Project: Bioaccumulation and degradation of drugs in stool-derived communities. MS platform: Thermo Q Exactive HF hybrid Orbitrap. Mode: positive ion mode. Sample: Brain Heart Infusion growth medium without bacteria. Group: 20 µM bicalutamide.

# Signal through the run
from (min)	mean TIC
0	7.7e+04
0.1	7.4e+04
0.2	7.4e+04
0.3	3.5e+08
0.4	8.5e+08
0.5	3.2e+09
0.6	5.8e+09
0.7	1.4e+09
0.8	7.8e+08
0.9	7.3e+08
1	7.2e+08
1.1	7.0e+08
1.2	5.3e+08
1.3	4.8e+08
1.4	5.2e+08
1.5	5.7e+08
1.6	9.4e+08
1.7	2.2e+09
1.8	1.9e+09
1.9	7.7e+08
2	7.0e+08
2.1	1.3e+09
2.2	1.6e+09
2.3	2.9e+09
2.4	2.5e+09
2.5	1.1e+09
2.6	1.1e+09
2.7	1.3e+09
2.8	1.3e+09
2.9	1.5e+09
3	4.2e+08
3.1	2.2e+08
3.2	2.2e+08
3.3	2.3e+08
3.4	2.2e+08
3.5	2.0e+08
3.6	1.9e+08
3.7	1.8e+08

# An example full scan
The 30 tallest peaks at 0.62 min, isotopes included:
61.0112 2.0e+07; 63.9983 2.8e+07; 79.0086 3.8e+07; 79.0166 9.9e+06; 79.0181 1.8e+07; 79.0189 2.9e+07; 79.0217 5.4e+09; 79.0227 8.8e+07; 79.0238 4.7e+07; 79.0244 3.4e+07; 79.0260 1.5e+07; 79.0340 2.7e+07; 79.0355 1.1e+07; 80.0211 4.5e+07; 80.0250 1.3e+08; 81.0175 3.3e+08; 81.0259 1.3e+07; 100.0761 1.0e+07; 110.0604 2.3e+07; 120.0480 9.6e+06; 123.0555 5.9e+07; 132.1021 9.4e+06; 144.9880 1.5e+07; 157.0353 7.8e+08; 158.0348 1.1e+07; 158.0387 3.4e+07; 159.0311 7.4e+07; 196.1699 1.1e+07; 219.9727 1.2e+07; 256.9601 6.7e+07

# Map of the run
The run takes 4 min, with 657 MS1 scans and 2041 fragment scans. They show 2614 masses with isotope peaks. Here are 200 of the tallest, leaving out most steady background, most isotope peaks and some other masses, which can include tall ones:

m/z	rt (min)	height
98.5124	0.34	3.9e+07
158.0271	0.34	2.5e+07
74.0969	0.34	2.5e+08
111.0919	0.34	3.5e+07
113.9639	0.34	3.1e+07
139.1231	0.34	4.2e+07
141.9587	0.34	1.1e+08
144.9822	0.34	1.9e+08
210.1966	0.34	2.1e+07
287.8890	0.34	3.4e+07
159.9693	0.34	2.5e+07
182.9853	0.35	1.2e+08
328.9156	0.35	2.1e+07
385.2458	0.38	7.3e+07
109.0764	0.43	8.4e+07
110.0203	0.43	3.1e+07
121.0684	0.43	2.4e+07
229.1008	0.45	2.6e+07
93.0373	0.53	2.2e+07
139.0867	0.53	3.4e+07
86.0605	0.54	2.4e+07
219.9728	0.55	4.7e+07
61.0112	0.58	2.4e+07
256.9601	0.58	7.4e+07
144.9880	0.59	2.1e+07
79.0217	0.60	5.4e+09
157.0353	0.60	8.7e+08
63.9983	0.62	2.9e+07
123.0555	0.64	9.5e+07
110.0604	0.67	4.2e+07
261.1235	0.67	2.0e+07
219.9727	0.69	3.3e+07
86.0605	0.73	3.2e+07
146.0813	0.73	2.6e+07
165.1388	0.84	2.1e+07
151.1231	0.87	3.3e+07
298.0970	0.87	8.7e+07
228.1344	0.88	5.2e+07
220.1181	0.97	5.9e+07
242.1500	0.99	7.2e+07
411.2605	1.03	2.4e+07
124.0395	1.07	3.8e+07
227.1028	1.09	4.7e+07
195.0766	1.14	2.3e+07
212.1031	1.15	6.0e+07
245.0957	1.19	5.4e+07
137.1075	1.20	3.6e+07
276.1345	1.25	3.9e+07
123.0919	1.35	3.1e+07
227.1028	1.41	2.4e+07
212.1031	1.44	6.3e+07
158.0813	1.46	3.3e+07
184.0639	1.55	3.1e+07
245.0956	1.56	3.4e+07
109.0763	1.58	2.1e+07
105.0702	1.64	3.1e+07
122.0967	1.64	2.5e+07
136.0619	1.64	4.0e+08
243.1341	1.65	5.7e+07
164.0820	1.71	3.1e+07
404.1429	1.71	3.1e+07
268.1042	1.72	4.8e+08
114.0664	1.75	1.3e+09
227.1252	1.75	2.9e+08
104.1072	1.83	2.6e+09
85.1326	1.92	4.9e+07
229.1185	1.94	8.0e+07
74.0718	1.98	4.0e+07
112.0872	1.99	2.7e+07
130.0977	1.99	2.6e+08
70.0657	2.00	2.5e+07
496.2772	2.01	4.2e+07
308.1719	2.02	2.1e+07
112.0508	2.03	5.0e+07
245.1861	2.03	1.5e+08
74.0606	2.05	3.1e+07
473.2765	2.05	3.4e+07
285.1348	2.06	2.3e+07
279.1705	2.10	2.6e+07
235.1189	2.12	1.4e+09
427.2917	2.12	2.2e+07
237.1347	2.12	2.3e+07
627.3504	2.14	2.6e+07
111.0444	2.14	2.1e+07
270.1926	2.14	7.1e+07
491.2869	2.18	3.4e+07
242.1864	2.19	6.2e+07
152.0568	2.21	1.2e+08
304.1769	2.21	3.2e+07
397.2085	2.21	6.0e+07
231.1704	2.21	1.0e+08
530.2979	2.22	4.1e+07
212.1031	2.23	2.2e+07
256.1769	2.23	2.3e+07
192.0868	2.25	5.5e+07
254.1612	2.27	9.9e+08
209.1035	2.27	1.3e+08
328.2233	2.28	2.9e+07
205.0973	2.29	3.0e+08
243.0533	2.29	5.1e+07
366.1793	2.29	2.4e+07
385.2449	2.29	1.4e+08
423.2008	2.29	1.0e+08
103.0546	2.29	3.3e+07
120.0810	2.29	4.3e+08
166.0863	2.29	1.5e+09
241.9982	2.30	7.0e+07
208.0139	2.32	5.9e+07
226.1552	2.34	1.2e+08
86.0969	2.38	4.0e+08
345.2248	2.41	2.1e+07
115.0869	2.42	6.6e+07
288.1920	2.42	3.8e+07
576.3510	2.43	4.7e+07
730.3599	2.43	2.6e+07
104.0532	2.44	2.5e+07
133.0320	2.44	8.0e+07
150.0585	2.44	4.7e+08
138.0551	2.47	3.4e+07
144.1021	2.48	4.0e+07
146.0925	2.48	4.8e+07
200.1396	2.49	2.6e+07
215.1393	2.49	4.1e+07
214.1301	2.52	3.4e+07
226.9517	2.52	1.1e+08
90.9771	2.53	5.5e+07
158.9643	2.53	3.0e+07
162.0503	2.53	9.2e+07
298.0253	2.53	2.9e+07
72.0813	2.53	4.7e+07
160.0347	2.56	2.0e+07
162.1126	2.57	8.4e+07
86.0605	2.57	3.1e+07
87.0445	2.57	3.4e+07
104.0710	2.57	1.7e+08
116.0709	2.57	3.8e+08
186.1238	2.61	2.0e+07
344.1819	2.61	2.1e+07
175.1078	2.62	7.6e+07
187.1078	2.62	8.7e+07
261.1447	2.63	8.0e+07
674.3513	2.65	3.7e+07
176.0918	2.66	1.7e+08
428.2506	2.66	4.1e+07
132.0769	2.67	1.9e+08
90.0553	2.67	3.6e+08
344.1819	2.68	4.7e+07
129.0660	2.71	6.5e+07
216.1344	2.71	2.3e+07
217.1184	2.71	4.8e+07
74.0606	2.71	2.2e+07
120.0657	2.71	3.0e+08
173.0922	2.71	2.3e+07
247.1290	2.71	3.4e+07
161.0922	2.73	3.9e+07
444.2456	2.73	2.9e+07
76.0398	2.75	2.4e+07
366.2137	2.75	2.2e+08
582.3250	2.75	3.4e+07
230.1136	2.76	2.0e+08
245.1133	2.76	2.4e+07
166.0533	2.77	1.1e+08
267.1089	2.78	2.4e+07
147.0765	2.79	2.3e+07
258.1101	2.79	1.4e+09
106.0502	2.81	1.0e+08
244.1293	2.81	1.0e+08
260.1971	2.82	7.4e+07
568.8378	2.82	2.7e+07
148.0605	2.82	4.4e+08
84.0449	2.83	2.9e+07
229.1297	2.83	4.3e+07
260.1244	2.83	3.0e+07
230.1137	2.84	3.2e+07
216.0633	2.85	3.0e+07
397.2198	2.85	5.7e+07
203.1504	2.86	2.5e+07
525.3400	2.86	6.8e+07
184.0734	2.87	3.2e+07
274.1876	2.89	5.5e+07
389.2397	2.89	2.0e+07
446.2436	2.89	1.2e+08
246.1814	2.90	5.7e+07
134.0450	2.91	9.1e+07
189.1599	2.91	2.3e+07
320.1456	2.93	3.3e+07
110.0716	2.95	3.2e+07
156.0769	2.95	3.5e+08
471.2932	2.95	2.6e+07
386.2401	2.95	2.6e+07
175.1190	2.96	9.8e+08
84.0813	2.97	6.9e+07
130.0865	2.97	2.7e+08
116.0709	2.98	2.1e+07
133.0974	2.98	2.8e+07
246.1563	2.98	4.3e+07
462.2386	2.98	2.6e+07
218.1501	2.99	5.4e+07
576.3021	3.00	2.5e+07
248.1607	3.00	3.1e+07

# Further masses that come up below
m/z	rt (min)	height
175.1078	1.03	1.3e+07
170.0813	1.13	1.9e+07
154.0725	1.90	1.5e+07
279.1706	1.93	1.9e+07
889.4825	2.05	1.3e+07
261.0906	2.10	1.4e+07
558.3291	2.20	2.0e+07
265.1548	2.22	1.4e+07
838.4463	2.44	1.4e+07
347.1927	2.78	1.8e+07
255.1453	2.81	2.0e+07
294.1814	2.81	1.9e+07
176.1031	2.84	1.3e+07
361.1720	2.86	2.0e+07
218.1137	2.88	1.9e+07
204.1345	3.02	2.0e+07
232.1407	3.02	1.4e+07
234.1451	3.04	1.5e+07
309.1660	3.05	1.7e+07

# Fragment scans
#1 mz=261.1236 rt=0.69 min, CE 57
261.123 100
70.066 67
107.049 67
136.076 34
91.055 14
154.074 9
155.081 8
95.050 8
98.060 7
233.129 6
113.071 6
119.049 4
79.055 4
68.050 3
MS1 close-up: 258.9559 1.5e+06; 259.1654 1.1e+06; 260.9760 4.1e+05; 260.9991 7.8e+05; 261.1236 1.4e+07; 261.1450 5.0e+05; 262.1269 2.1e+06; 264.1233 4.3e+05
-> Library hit: cyclo(tyrosyl-prolyl); C14H16N2O3; [M+H]+; O=C1C(Cc2ccc(O)cc2)N=C(O)C2CCCN12.
Peak assignments:
  70.066 C4H8N+ pyrrolinium (proline/pyrrolidine immonium)
  79.055 C6H7+ loss of C8H10N2O3
  91.055 C7H7+ benzyl/tropylium
  95.050 C6H7O+ loss of C8H10N2O2
  98.060 C5H8NO+ loss of C9H9NO2
  107.049 C7H7O+ hydroxybenzyl
  113.071 C5H9N2O+ loss of C9H8O2
  119.049 C8H7O+ loss of C6H10N2O2
  136.076 C8H10NO+ tyrosine immonium
  154.074 C7H10N2O2+•
  155.081 C7H11N2O2+ loss of C7H6O
  233.129 C13H17N2O2+ loss of CO
  261.123 precursor

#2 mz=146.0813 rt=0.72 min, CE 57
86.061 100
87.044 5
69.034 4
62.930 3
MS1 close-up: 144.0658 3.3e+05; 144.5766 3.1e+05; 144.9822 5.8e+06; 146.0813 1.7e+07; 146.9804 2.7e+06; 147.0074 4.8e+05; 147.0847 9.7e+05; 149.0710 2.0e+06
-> [M+H]+ of C6H11NO3, probably 4-acetamidobutanoate, CC(=O)NCCCC(=O)O. (p = 0.76).
Chance of each structure for C6H11NO3 [M+H]+:
  4-acetamidobutanoate, CC(=O)NCCCC(=O)O: 76%
  other: 24%
Peak assignments:
  86.061 C4H8NO+ loss of C2H4O2
  87.044 C4H7O2+ loss of C2H5NO

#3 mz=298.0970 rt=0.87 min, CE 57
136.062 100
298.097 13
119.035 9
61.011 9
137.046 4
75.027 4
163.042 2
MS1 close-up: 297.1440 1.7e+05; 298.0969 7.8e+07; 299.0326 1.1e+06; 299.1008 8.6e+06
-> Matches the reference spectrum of 5'-methylthioadenosine. Formula C11H15N5O3S, ion [M+H]+, structure O1C(CSC)C(O)C(O)C1n1cnc2c(N)ncnc21.
Peak assignments:
  61.011 C2H5S+
  75.027 C3H7S+
  119.035 C5H3N4+ loss of C6H13NO3S
  136.062 C5H6N5+ protonated adenine
  137.046 C5H5N4O+ loss of C6H11NO2S
  298.097 precursor

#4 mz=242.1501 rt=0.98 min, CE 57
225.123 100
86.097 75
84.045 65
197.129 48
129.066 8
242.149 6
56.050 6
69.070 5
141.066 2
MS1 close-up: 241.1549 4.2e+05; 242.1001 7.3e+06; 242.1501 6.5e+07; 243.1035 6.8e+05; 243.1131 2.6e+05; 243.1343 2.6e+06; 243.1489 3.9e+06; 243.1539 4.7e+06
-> Tentatively CC(C)CC1NC(=O)C(CCC(N)=O)NC1=O or a related isomer (C11H19N3O3, [M+H]+). (p = 0.64).
Peak assignments:
  56.050 C3H6N+ loss of C8H14N2O3
  69.070 C5H9+ loss of C6H11N3O3
  84.045 C4H6NO+ loss of C7H14N2O2
  86.097 C5H12N+ loss of C6H8N2O3
  129.066 C5H9N2O2+ loss of C6H11NO
  197.129 C10H17N2O2+ loss of CH3NO
  225.123 C11H17N2O3+ loss of NH3
  242.149 precursor

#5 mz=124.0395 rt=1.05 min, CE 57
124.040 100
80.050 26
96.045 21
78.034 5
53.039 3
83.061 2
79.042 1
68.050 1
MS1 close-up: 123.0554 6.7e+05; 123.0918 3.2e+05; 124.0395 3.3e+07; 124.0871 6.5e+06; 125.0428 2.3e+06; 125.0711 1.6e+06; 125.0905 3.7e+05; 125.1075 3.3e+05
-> Putatively nicotinic acid (C6H5NO2, [M+H]+): O=C(O)c1cccnc1 Could also be Isonicotinic acid (O=C(O)c1ccncc1).
Peak assignments:
  53.039 C4H5+ loss of C2HNO2
  68.050 C4H6N+ loss of C2O2
  78.034 C5H4N+ loss of CH2O2
  80.050 C5H6N+ loss of CO2
  96.045 C5H6NO+ loss of CO
  124.040 precursor

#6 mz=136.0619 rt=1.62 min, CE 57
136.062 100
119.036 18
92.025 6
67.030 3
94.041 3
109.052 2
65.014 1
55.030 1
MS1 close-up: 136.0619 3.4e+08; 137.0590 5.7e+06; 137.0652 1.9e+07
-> Neutral formula C5H5N5 ([M+H]+); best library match Adenine, SMILES [nH]1cnc(N)c2ncnc1-2.
Peak assignments:
  55.030 C2H3N2+ loss of C3H3N3
  65.014 C3HN2+ loss of C2H5N3
  67.030 C3H3N2+ loss of C2H3N3
  92.025 C4H2N3+ loss of CH4N2
  94.041 C4H4N3+ loss of CH2N2
  109.052 C4H5N4+ loss of HCN
  119.036 C5H3N4+ loss of NH3
  136.062 precursor

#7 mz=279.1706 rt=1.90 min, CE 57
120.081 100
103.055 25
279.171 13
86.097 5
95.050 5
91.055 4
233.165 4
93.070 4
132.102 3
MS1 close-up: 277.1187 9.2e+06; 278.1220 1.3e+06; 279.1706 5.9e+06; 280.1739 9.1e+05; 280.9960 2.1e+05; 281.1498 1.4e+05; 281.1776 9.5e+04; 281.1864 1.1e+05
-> Tentatively 2-[[(2S)-2-amino-3-phenylpropanoyl]amino]hexanoic acid, CCCCC(NC(=O)C(N)Cc1ccccc1)C(=O)O or a related isomer (C15H22N2O3, [M+H]+). (p = 0.52). Class: Carboxylic acids and derivatives.
Peak assignments:
  86.097 C5H12N+ loss of C10H11NO3
  91.055 C7H7+ loss of C8H16N2O3
  95.050 C6H7O+ loss of C9H16N2O2
  103.055 C8H7+ loss of C7H16N2O3
  120.081 C8H10N+ loss of C7H13NO3
  279.171 precursor

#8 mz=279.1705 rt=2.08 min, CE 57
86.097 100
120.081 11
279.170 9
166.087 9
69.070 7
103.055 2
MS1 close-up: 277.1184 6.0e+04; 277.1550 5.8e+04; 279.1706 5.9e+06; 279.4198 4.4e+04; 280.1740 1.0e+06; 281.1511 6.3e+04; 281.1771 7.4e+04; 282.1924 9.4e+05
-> Tentatively H-Leu-Phe-OH, CC(C)CC(N)C(=O)NC(Cc1ccccc1)C(=O)O or a related isomer (C15H22N2O3, [M+H]+). (p = 0.52).
Peak assignments:
  69.070 C5H9+
  86.097 C5H12N+ loss of C10H11NO3
  120.081 C8H10N+ loss of C7H13NO3
  166.087 C9H12NO2+ loss of C6H11NO
  279.170 precursor

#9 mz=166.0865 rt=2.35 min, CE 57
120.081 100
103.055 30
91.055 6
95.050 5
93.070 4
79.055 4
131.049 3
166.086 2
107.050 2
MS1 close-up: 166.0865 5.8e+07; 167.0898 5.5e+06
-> [M+H]+ of Phenylalanine (C9H11NO2); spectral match. NC(Cc1ccccc1)C(=O)O Stereochemistry is not determined.
Peak assignments:
  79.055 C6H7+ loss of C3H5NO2
  91.055 C7H7+ benzyl/tropylium
  93.070 C7H9+ loss of C2H3NO2
  95.050 C6H7O+ loss of C3H5NO
  103.055 C8H7+ loss of CH5NO2
  107.050 C7H7O+ loss of C2H5NO
  120.081 C8H10N+ phenylalanine immonium
  166.086 precursor

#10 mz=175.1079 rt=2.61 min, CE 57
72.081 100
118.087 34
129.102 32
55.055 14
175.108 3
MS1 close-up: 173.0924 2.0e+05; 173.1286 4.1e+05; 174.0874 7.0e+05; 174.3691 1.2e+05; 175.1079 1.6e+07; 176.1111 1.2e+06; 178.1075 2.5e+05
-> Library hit: Gly-Val; C7H14N2O3; [M+H]+; N(=C(O)CN)C(C(=O)O)C(C)C.
Peak assignments:
  55.055 C4H7+ loss of C3H8N2O3
  72.081 C4H10N+ valine immonium
  118.087 C5H12NO2+ loss of C2H3NO
  129.102 C6H13N2O+ loss of CH2O2
  175.108 precursor

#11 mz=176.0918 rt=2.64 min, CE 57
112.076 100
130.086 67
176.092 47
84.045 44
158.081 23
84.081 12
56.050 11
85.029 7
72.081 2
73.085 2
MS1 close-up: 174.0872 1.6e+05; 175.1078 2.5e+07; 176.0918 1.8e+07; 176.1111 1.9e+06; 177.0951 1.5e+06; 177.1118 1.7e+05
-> C7H13NO4, [M+H]+, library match (level 2). SMILES C(CC(=O)O)C(NCC)C(=O)O.
Peak assignments:
  84.045 C4H6NO+ loss of C3H8O3
  84.081 C5H10N+ loss of C2H4O4
  85.029 C4H5O2+ loss of C3H9NO2
  112.076 C6H10NO+ loss of CH2O2 + H2O
  130.086 C6H12NO2+ loss of CH2O2
  158.081 C7H12NO3+ loss of H2O
  176.092 precursor

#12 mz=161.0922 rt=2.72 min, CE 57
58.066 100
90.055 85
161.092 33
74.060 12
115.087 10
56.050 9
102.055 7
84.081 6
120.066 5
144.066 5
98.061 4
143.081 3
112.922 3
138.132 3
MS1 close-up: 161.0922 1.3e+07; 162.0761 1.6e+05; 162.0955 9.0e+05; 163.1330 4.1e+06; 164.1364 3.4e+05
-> [M+H]+ of C6H12N2O3; probably alanyl-L-alanine, CC(N)C(=O)NC(C)C(=O)O or a near isomer. (p = 0.71). Class: Carboxylic acids and derivatives.
Peak assignments:
  56.050 C3H6N+ loss of C3H7NO3
  58.066 C3H8N+ loss of C3H5NO3
  74.060 C3H8NO+ loss of C3H5NO2
  84.081 C5H10N+ loss of CH3NO3
  90.055 C3H8NO2+ loss of C3H5NO
  102.055 C4H8NO2+ loss of C2H5NO
  115.087 C5H11N2O+ loss of CH2O2
  120.066 C4H10NO3+ loss of C2H3N
  144.066 C6H10NO3+ loss of NH3
  161.092 precursor

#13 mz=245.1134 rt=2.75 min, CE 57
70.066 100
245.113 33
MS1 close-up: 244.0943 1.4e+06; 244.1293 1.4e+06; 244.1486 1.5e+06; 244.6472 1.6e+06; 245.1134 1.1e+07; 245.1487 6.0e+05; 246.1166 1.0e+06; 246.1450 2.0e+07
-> [M+H]+ of C10H16N2O5; probably Prolylglutamic acid, O=C(O)CCC(NC(=O)C1CCCN1)C(=O)O or a near isomer. (p = 0.80). Class: Carboxylic acids and derivatives.
Peak assignments:
  70.066 C4H8N+ loss of C6H9NO5
  245.113 precursor

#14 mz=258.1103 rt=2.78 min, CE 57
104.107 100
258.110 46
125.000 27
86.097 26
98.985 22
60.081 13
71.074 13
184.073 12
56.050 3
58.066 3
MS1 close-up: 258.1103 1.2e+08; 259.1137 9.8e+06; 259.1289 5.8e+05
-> C8H20NO6P, seen as [M+H]+. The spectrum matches Glycero-3-phosphocholine, C[N+](C)(C)CCOP(=O)([O-])OCC(O)CO (MSI level 2).
Peak assignments:
  56.050 C3H6N+
  58.066 C3H8N+
  60.081 C3H10N+ loss of C5H11O6P
  86.097 C5H12N+ loss of C3H9O6P
  98.985 H4O4P+ loss of C8H17NO2
  104.107 C5H14NO+ loss of C3H7O5P
  125.000 C2H6O4P+ loss of C6H15NO2
  184.073 C5H15NO4P+ loss of C3H6O2
  258.110 precursor

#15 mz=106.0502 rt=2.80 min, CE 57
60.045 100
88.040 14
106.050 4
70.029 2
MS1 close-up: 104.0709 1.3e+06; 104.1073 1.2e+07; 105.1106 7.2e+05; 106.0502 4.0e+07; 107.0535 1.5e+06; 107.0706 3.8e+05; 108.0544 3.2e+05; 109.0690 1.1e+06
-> C3H7NO3, seen as [M+H]+; assigned to SERINE, NC(CO)C(=O)O. (p = 0.92).
Chance of each structure for C3H7NO3 [M+H]+:
  SERINE, NC(CO)C(=O)O: 92%
  other: 8%
Peak assignments:
  60.045 C2H6NO+ loss of CH2O2
  88.040 C3H6NO2+ loss of H2O
  106.050 precursor

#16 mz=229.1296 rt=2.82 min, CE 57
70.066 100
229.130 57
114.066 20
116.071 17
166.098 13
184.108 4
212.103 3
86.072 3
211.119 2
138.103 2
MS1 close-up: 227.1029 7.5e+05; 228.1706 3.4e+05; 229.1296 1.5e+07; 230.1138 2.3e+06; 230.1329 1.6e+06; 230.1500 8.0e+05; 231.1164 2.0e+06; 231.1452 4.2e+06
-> Level 3: C9H16N4O3 | [M+H]+ | N(delta)-(5-Methyl-4-oxo-2-imidazolin-2-yl)ornithine or isomer | C(CCC(N)C(=O)O)NC1=NC(C)C(=O)N1 Alternative with the same formula: Cc1[nH]c(NCCCC(N)C(=O)O)nc1O.
Peak assignments:
  70.066 C4H8N+ loss of C5H9N3O3
  86.072 C3H8N3+ loss of C6H9NO3
  114.066 C4H8N3O+ loss of C5H9NO2
  116.071 C5H10NO2+ loss of C4H7N3O
  166.098 C8H12N3O+ loss of CH5NO2
  184.108 C8H14N3O2+ loss of CH3NO
  211.119 C9H15N4O2+ loss of H2O
  212.103 C9H14N3O3+ loss of NH3
  229.130 precursor

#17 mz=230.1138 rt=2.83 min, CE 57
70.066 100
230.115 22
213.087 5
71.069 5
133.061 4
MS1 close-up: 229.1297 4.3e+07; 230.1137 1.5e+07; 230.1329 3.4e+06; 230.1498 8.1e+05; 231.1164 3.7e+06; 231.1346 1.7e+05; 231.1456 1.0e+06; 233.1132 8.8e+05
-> Tentatively prolylasparagine, NC(=O)CC(NC(=O)C1CCCN1)C(=O)O or a related isomer (C9H15N3O4, [M+H]+). (p = 0.69). Class: Peptidomimetics.
Peak assignments:
  70.066 C4H8N+ loss of C5H8N2O4
  213.087 C9H13N2O4+ loss of NH3
  230.115 precursor

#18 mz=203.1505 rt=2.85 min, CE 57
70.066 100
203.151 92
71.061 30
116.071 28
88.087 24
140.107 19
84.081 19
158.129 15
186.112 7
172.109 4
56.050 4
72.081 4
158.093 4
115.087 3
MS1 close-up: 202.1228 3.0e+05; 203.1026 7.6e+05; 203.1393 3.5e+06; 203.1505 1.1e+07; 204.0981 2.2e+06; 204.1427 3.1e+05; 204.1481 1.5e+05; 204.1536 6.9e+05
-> [M+H]+ of C8H18N4O2; best candidate, uncertain: Symmetric dimethylarginine, CN=C(NC)NCCCC(N)C(=O)O. (p = 0.63).
Chance of each structure for C8H18N4O2 [M+H]+:
  Symmetric dimethylarginine, CN=C(NC)NCCCC(N)C(=O)O: 63%
  N,N-dimethylarginine, [H]N=C(NCCCC(N)C(=O)O)N(C)C: 3%
  other: 34%
Peak assignments:
  56.050 C3H6N+ loss of C5H13N3O2
  70.066 C4H8N+ loss of C4H11N3O2
  71.061 C3H7N2+ loss of C5H12N2O2
  84.081 C5H10N+ loss of C3H9N3O2
  88.087 C3H10N3+ loss of C5H9NO2
  116.071 C5H10NO2+ loss of C3H9N3
  158.129 C7H16N3O+ loss of CH3NO
  172.109 C7H14N3O2+ loss of CH5N
  203.151 precursor

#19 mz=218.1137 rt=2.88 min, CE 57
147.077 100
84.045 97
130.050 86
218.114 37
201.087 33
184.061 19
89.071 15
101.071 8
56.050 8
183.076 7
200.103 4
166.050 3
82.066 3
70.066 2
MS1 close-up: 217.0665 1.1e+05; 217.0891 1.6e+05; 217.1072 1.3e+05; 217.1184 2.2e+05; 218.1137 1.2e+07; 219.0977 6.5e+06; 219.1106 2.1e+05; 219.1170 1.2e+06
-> Tentatively Alanyl-l-glutamine, CC(N)C(=O)NC(CCC(N)=O)C(=O)O or a related isomer (C8H15N3O4, [M+H]+). (p = 0.66).
Peak assignments:
  56.050 C3H6N+ loss of C5H10N2O4
  84.045 C4H6NO+ loss of C4H10N2O3
  89.071 C3H9N2O+ loss of C5H7NO3
  101.071 C4H9N2O+ loss of C4H7NO3
  130.050 C5H8NO3+ loss of C3H8N2O
  147.077 C5H11N2O3+ loss of C3H5NO
  183.076 C8H11N2O3+ loss of H2O + NH3
  200.103 C8H14N3O3+ loss of H2O
  201.087 C8H13N2O4+ loss of NH3
  218.114 precursor

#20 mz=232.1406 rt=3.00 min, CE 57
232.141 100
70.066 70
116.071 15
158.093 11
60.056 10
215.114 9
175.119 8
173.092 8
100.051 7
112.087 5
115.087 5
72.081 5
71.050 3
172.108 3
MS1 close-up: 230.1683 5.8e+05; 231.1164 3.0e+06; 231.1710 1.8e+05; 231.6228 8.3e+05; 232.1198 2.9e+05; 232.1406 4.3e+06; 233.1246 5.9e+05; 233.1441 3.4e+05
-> Tentatively Gly-Arg, N=C(N)NCCCC(NC(=O)CN)C(=O)O or a related isomer (C8H17N5O3, [M+H]+). (p = 0.66).
Peak assignments:
  70.066 C4H8N+ loss of C4H10N4O3
  71.050 C4H7O+ loss of C4H11N5O2
  72.081 C4H10N+ loss of C4H8N4O3
  100.051 C3H6N3O+ loss of C5H12N2O2
  112.087 C5H10N3+ loss of C3H8N2O3
  115.087 C5H11N2O+ loss of C3H7N3O2
  116.071 C5H10NO2+ loss of C3H8N4O
  158.093 C6H12N3O2+ loss of C2H6N2O
  172.108 C7H14N3O2+ loss of CH4N2O
  173.092 C7H13N2O3+ loss of CH5N3
  175.119 C6H15N4O2+ loss of C2H3NO
  215.114 C8H15N4O3+ loss of NH3
  232.141 precursor

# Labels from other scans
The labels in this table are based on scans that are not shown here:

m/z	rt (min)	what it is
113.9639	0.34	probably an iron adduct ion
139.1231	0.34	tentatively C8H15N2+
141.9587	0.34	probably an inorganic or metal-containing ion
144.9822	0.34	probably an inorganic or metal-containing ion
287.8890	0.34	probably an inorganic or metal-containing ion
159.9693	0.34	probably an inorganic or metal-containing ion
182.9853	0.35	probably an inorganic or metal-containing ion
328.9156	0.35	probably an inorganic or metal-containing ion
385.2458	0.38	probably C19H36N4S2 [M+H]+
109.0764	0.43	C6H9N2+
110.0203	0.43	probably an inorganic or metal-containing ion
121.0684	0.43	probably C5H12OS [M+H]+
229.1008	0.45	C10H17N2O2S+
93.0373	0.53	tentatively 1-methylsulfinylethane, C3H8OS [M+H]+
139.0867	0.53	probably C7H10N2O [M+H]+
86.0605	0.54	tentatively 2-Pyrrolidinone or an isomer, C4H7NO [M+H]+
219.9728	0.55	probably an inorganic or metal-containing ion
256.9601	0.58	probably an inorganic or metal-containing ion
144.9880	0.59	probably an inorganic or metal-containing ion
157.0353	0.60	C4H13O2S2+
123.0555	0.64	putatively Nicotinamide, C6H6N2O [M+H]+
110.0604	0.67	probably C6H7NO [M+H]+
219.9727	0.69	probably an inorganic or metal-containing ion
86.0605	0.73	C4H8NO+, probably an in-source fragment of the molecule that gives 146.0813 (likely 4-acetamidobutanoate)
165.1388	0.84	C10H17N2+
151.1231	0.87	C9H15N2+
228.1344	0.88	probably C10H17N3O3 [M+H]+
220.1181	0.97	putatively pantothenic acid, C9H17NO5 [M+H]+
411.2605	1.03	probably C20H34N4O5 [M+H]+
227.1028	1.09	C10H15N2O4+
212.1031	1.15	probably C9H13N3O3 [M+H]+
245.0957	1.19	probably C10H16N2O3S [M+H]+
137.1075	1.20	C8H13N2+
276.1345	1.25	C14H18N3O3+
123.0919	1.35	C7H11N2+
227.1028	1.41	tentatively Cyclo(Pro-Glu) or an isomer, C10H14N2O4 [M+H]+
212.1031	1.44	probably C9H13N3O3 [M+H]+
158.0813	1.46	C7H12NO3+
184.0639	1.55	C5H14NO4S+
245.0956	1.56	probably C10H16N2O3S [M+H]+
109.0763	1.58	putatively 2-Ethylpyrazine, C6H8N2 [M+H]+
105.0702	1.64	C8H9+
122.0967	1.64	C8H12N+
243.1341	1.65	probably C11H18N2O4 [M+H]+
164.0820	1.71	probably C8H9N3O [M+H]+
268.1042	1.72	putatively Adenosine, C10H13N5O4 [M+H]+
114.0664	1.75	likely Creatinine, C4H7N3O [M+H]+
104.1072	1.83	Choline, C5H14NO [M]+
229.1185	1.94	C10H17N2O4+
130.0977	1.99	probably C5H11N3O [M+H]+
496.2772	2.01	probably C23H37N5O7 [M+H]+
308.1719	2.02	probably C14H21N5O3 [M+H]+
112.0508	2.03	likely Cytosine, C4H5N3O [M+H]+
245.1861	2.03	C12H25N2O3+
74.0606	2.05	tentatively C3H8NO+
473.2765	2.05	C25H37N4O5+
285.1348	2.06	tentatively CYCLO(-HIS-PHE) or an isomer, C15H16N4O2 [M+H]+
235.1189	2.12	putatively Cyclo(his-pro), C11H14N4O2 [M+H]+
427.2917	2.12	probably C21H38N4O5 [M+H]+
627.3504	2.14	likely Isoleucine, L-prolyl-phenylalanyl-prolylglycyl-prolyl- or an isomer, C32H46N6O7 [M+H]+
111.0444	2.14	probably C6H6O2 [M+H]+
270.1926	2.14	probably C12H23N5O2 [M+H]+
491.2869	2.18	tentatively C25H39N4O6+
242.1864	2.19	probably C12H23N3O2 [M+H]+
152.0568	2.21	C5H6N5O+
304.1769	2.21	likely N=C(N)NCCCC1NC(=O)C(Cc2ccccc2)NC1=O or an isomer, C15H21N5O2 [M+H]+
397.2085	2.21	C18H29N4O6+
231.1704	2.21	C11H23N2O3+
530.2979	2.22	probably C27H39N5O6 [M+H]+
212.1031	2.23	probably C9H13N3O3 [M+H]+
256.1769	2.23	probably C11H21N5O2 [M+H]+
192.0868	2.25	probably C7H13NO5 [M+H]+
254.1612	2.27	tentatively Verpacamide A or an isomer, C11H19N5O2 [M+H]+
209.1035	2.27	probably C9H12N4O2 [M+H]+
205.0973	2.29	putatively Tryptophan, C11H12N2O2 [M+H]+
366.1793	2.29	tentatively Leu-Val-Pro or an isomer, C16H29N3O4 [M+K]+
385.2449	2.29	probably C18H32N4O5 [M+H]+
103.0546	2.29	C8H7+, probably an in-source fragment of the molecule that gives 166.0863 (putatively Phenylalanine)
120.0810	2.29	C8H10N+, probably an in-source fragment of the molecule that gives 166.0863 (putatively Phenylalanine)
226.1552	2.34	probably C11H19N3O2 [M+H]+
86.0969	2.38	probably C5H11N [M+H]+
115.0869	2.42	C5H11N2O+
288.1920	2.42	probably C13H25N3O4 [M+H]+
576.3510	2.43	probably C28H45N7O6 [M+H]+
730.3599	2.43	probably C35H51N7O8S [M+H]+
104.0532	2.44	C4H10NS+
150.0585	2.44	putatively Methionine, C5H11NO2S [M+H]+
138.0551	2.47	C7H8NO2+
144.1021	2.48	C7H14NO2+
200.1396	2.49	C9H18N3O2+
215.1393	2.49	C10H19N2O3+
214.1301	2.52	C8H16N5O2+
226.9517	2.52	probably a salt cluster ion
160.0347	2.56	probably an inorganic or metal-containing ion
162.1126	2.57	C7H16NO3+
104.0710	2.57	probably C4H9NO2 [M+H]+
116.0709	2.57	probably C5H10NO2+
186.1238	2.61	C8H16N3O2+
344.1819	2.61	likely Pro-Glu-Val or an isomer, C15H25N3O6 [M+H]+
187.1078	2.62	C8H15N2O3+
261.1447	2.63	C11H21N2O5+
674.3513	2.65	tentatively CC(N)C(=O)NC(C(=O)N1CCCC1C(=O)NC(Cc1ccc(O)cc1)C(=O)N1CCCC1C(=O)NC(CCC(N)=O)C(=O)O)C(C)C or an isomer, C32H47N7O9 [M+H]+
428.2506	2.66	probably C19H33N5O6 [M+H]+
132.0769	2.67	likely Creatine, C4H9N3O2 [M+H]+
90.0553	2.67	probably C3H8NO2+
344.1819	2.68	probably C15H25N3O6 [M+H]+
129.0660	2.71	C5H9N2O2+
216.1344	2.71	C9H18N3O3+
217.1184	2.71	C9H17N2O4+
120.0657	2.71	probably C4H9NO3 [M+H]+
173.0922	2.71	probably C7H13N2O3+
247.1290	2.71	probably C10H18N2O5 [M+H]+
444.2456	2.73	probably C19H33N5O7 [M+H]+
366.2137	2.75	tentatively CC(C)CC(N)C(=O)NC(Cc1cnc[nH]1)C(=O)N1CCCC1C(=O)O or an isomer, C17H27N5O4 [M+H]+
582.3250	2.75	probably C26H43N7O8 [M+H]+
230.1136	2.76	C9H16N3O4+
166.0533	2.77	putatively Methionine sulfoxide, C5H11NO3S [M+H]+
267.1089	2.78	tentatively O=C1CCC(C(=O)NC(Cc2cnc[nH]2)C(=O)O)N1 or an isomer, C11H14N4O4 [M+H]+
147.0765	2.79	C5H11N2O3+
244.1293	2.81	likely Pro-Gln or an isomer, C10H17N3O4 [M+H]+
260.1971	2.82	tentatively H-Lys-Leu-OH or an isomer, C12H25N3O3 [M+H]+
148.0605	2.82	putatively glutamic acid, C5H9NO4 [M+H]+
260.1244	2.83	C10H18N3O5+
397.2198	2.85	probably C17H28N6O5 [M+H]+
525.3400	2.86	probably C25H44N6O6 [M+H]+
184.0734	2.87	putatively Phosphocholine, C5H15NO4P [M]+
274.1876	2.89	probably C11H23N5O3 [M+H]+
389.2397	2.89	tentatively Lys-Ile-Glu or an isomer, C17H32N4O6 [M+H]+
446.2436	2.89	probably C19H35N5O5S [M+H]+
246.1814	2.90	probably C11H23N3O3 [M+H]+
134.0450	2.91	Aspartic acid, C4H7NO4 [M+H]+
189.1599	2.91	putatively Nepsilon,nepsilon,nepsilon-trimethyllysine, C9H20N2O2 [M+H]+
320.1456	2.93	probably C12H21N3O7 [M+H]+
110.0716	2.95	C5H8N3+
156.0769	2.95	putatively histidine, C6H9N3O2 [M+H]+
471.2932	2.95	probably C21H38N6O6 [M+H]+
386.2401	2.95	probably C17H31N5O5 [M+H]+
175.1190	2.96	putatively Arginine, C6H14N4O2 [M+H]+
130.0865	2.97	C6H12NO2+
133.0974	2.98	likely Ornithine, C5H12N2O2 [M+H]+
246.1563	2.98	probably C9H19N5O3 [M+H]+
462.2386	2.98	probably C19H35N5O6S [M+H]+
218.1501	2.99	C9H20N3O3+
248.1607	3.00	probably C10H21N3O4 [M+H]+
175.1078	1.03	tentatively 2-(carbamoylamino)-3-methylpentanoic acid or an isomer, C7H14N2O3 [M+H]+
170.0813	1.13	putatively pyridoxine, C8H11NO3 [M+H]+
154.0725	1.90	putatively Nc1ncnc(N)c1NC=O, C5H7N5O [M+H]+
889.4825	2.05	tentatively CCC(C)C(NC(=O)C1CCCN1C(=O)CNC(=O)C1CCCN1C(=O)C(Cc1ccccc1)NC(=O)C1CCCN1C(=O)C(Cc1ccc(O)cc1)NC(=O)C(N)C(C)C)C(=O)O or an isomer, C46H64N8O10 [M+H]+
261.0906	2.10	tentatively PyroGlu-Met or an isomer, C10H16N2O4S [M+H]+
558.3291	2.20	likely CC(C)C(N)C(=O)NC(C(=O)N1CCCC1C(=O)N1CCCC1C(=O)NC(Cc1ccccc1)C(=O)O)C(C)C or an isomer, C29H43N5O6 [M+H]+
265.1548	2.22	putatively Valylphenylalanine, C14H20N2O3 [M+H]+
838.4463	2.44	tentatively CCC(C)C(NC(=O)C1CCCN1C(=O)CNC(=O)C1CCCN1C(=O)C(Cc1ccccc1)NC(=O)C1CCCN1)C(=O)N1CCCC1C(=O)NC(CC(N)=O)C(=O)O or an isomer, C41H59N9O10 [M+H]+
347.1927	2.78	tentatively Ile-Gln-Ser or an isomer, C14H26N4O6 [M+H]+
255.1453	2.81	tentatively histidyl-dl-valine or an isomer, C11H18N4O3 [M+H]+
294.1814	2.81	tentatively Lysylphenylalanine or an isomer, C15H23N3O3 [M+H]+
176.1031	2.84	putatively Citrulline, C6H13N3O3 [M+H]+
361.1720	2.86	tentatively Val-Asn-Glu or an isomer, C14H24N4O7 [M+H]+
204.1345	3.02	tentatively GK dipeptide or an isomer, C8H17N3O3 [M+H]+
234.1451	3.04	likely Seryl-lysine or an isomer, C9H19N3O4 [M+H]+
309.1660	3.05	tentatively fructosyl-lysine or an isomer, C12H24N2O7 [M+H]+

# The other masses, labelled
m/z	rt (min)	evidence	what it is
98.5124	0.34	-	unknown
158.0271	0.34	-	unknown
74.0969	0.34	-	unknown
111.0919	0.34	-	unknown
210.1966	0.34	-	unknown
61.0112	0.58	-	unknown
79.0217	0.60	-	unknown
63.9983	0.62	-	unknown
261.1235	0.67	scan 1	putatively cyclo(tyrosyl-prolyl), C14H16N2O3 [M+H]+
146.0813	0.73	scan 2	likely 4-acetamidobutanoate, C6H11NO3 [M+H]+
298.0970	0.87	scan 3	putatively 5'-methylthioadenosine, C11H15N5O3S [M+H]+
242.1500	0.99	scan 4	tentatively CC(C)CC1NC(=O)C(CCC(N)=O)NC1=O or an isomer, C11H19N3O3 [M+H]+
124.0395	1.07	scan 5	putatively nicotinic acid or an isomer, C6H5NO2 [M+H]+
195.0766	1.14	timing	probably [M+H-NH3]+ of the molecule that gives 212.1031 (C9H13N3O3)
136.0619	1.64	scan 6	putatively Adenine, C5H5N5 [M+H]+
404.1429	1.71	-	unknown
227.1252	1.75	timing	probably [2M+H]+ of the molecule that gives 114.0664 (likely Creatinine)
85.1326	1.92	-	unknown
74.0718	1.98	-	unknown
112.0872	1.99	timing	probably [M+H-H2O]+ of the molecule that gives 130.0977 (C5H11N3O)
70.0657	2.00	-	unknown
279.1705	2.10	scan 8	tentatively H-Leu-Phe-OH or an isomer, C15H22N2O3 [M+H]+
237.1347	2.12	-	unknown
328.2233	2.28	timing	probably [M+H]+ of the molecule that gives 366.1793 (tentatively Leu-Val-Pro or an isomer)
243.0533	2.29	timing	probably [M+K]+ of the molecule that gives 205.0973 (putatively Tryptophan)
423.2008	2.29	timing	probably [M+K]+ of the molecule that gives 385.2449 (C18H32N4O5)
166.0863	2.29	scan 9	putatively Phenylalanine, C9H11NO2 [M+H]+
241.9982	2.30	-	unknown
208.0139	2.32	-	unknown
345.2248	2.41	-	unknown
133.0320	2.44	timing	probably [M+H-NH3]+ of the molecule that gives 150.0585 (putatively Methionine)
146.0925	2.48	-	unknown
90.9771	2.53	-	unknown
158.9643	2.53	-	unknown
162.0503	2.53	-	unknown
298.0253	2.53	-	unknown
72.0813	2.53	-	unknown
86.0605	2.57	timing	probably [M+H-H2O]+ of the molecule that gives 104.0710 (C4H9NO2)
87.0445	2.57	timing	probably [M+H-NH3]+ of the molecule that gives 104.0710 (C4H9NO2)
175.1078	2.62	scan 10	putatively Gly-Val, C7H14N2O3 [M+H]+
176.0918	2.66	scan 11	putatively CCNC(CCC(=O)O)C(=O)O, C7H13NO4 [M+H]+
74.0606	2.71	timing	probably an in-source fragment of the molecule that gives 161.0922 (likely alanyl-L-alanine or an isomer)
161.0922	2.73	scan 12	likely alanyl-L-alanine or an isomer, C6H12N2O3 [M+H]+
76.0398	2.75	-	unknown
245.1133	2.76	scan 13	likely Prolylglutamic acid or an isomer, C10H16N2O5 [M+H]+
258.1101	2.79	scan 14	putatively Glycero-3-phosphocholine, C8H20NO6P [M+H]+
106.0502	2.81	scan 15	SERINE, C3H7NO3 [M+H]+
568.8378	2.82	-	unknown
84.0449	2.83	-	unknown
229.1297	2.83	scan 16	tentatively N(delta)-(5-Methyl-4-oxo-2-imidazolin-2-yl)ornithine or an isomer, C9H16N4O3 [M+H]+
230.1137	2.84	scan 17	tentatively prolylasparagine or an isomer, C9H15N3O4 [M+H]+
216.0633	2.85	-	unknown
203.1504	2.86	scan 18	tentatively Symmetric dimethylarginine, C8H18N4O2 [M+H]+
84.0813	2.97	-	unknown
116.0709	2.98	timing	probably [M+H-NH3]+ of the molecule that gives 133.0974 (likely Ornithine)
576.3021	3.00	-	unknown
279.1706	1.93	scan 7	tentatively 2-[[(2S)-2-amino-3-phenylpropanoyl]amino]hexanoic acid or an isomer, C15H22N2O3 [M+H]+
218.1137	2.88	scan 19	tentatively Alanyl-l-glutamine or an isomer, C8H15N3O4 [M+H]+
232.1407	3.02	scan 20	tentatively Gly-Arg or an isomer, C8H17N5O3 [M+H]+

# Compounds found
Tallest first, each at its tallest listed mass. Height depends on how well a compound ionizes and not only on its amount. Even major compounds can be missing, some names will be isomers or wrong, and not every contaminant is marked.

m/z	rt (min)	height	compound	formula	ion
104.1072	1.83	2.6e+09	Choline	C5H14NO	[M]+
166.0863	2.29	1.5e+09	putatively Phenylalanine	C9H11NO2	[M+H]+
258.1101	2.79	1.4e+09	putatively Glycero-3-phosphocholine	C8H20NO6P	[M+H]+
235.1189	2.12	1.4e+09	putatively Cyclo(his-pro)	C11H14N4O2	[M+H]+
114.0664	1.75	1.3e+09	likely Creatinine	C4H7N3O	[M+H]+
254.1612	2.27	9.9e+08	tentatively Verpacamide A or an isomer	C11H19N5O2	[M+H]+
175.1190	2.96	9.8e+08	putatively Arginine	C6H14N4O2	[M+H]+
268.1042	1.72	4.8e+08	putatively Adenosine	C10H13N5O4	[M+H]+
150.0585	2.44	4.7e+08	putatively Methionine	C5H11NO2S	[M+H]+
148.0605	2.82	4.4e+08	putatively glutamic acid	C5H9NO4	[M+H]+
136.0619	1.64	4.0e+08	putatively Adenine	C5H5N5	[M+H]+
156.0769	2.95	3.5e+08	putatively histidine	C6H9N3O2	[M+H]+
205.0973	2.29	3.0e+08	putatively Tryptophan	C11H12N2O2	[M+H]+
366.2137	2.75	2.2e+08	tentatively CC(C)CC(N)C(=O)NC(Cc1cnc[nH]1)C(=O)N1CCCC1C(=O)O or an isomer	C17H27N5O4	[M+H]+
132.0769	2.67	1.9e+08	likely Creatine	C4H9N3O2	[M+H]+
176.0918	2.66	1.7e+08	putatively CCNC(CCC(=O)O)C(=O)O	C7H13NO4	[M+H]+
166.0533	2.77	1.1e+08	putatively Methionine sulfoxide	C5H11NO3S	[M+H]+
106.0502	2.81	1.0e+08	SERINE	C3H7NO3	[M+H]+
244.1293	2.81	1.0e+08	likely Pro-Gln or an isomer	C10H17N3O4	[M+H]+
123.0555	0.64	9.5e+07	putatively Nicotinamide	C6H6N2O	[M+H]+
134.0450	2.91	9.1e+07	Aspartic acid	C4H7NO4	[M+H]+
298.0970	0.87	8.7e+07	putatively 5'-methylthioadenosine	C11H15N5O3S	[M+H]+
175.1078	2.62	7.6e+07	putatively Gly-Val	C7H14N2O3	[M+H]+
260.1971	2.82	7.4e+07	tentatively H-Lys-Leu-OH or an isomer	C12H25N3O3	[M+H]+
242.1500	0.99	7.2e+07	tentatively CC(C)CC1NC(=O)C(CCC(N)=O)NC1=O or an isomer	C11H19N3O3	[M+H]+
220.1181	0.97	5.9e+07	putatively pantothenic acid	C9H17NO5	[M+H]+
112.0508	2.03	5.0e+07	likely Cytosine	C4H5N3O	[M+H]+
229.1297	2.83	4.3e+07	tentatively N(delta)-(5-Methyl-4-oxo-2-imidazolin-2-yl)ornithine or an isomer	C9H16N4O3	[M+H]+
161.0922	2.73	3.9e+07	likely alanyl-L-alanine or an isomer	C6H12N2O3	[M+H]+
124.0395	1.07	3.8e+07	putatively nicotinic acid or an isomer	C6H5NO2	[M+H]+
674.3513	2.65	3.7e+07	tentatively CC(N)C(=O)NC(C(=O)N1CCCC1C(=O)NC(Cc1ccc(O)cc1)C(=O)N1CCCC1C(=O)NC(CCC(N)=O)C(=O)O)C(C)C or an isomer	C32H47N7O9	[M+H]+
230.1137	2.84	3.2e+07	tentatively prolylasparagine or an isomer	C9H15N3O4	[M+H]+
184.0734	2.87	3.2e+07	putatively Phosphocholine	C5H15NO4P	[M]+
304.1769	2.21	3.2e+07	likely N=C(N)NCCCC1NC(=O)C(Cc2ccccc2)NC1=O or an isomer	C15H21N5O2	[M+H]+
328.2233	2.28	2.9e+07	tentatively Leu-Val-Pro or an isomer	C16H29N3O4	probably [M+H]+
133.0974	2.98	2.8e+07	likely Ornithine	C5H12N2O2	[M+H]+
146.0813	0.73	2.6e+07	likely 4-acetamidobutanoate	C6H11NO3	[M+H]+
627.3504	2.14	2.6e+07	likely Isoleucine, L-prolyl-phenylalanyl-prolylglycyl-prolyl- or an isomer	C32H46N6O7	[M+H]+
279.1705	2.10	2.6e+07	tentatively H-Leu-Phe-OH or an isomer	C15H22N2O3	[M+H]+
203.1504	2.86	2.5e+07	tentatively Symmetric dimethylarginine	C8H18N4O2	[M+H]+
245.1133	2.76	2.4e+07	likely Prolylglutamic acid or an isomer	C10H16N2O5	[M+H]+
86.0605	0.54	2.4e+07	tentatively 2-Pyrrolidinone or an isomer	C4H7NO	[M+H]+
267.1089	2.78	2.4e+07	tentatively O=C1CCC(C(=O)NC(Cc2cnc[nH]2)C(=O)O)N1 or an isomer	C11H14N4O4	[M+H]+
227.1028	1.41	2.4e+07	tentatively Cyclo(Pro-Glu) or an isomer	C10H14N2O4	[M+H]+
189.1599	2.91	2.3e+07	putatively Nepsilon,nepsilon,nepsilon-trimethyllysine	C9H20N2O2	[M+H]+
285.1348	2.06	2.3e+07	tentatively CYCLO(-HIS-PHE) or an isomer	C15H16N4O2	[M+H]+
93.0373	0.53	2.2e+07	tentatively 1-methylsulfinylethane	C3H8OS	[M+H]+
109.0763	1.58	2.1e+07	putatively 2-Ethylpyrazine	C6H8N2	[M+H]+
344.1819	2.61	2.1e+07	likely Pro-Glu-Val or an isomer	C15H25N3O6	[M+H]+
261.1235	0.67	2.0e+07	putatively cyclo(tyrosyl-prolyl)	C14H16N2O3	[M+H]+
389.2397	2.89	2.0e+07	tentatively Lys-Ile-Glu or an isomer	C17H32N4O6	[M+H]+
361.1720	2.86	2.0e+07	tentatively Val-Asn-Glu or an isomer	C14H24N4O7	[M+H]+
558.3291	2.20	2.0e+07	likely CC(C)C(N)C(=O)NC(C(=O)N1CCCC1C(=O)N1CCCC1C(=O)NC(Cc1ccccc1)C(=O)O)C(C)C or an isomer	C29H43N5O6	[M+H]+
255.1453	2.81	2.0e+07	tentatively histidyl-dl-valine or an isomer	C11H18N4O3	[M+H]+
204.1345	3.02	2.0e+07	tentatively GK dipeptide or an isomer	C8H17N3O3	[M+H]+
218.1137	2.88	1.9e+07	tentatively Alanyl-l-glutamine or an isomer	C8H15N3O4	[M+H]+
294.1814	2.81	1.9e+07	tentatively Lysylphenylalanine or an isomer	C15H23N3O3	[M+H]+
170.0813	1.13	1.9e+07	putatively pyridoxine	C8H11NO3	[M+H]+
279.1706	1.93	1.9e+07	tentatively 2-[[(2S)-2-amino-3-phenylpropanoyl]amino]hexanoic acid or an isomer	C15H22N2O3	[M+H]+
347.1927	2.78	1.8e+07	tentatively Ile-Gln-Ser or an isomer	C14H26N4O6	[M+H]+
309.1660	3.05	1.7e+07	tentatively fructosyl-lysine or an isomer	C12H24N2O7	[M+H]+
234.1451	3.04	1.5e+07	likely Seryl-lysine or an isomer	C9H19N3O4	[M+H]+
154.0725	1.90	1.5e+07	putatively Nc1ncnc(N)c1NC=O	C5H7N5O	[M+H]+
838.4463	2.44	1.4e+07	tentatively CCC(C)C(NC(=O)C1CCCN1C(=O)CNC(=O)C1CCCN1C(=O)C(Cc1ccccc1)NC(=O)C1CCCN1)C(=O)N1CCCC1C(=O)NC(CC(N)=O)C(=O)O or an isomer	C41H59N9O10	[M+H]+
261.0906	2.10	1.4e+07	tentatively PyroGlu-Met or an isomer	C10H16N2O4S	[M+H]+
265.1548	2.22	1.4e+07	putatively Valylphenylalanine	C14H20N2O3	[M+H]+
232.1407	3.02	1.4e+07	tentatively Gly-Arg or an isomer	C8H17N5O3	[M+H]+
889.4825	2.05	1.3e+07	tentatively CCC(C)C(NC(=O)C1CCCN1C(=O)CNC(=O)C1CCCN1C(=O)C(Cc1ccccc1)NC(=O)C1CCCN1C(=O)C(Cc1ccc(O)cc1)NC(=O)C(N)C(C)C)C(=O)O or an isomer	C46H64N8O10	[M+H]+
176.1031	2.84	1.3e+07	putatively Citrulline	C6H13N3O3	[M+H]+
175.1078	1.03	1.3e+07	tentatively 2-(carbamoylamino)-3-methylpentanoic acid or an isomer	C7H14N2O3	[M+H]+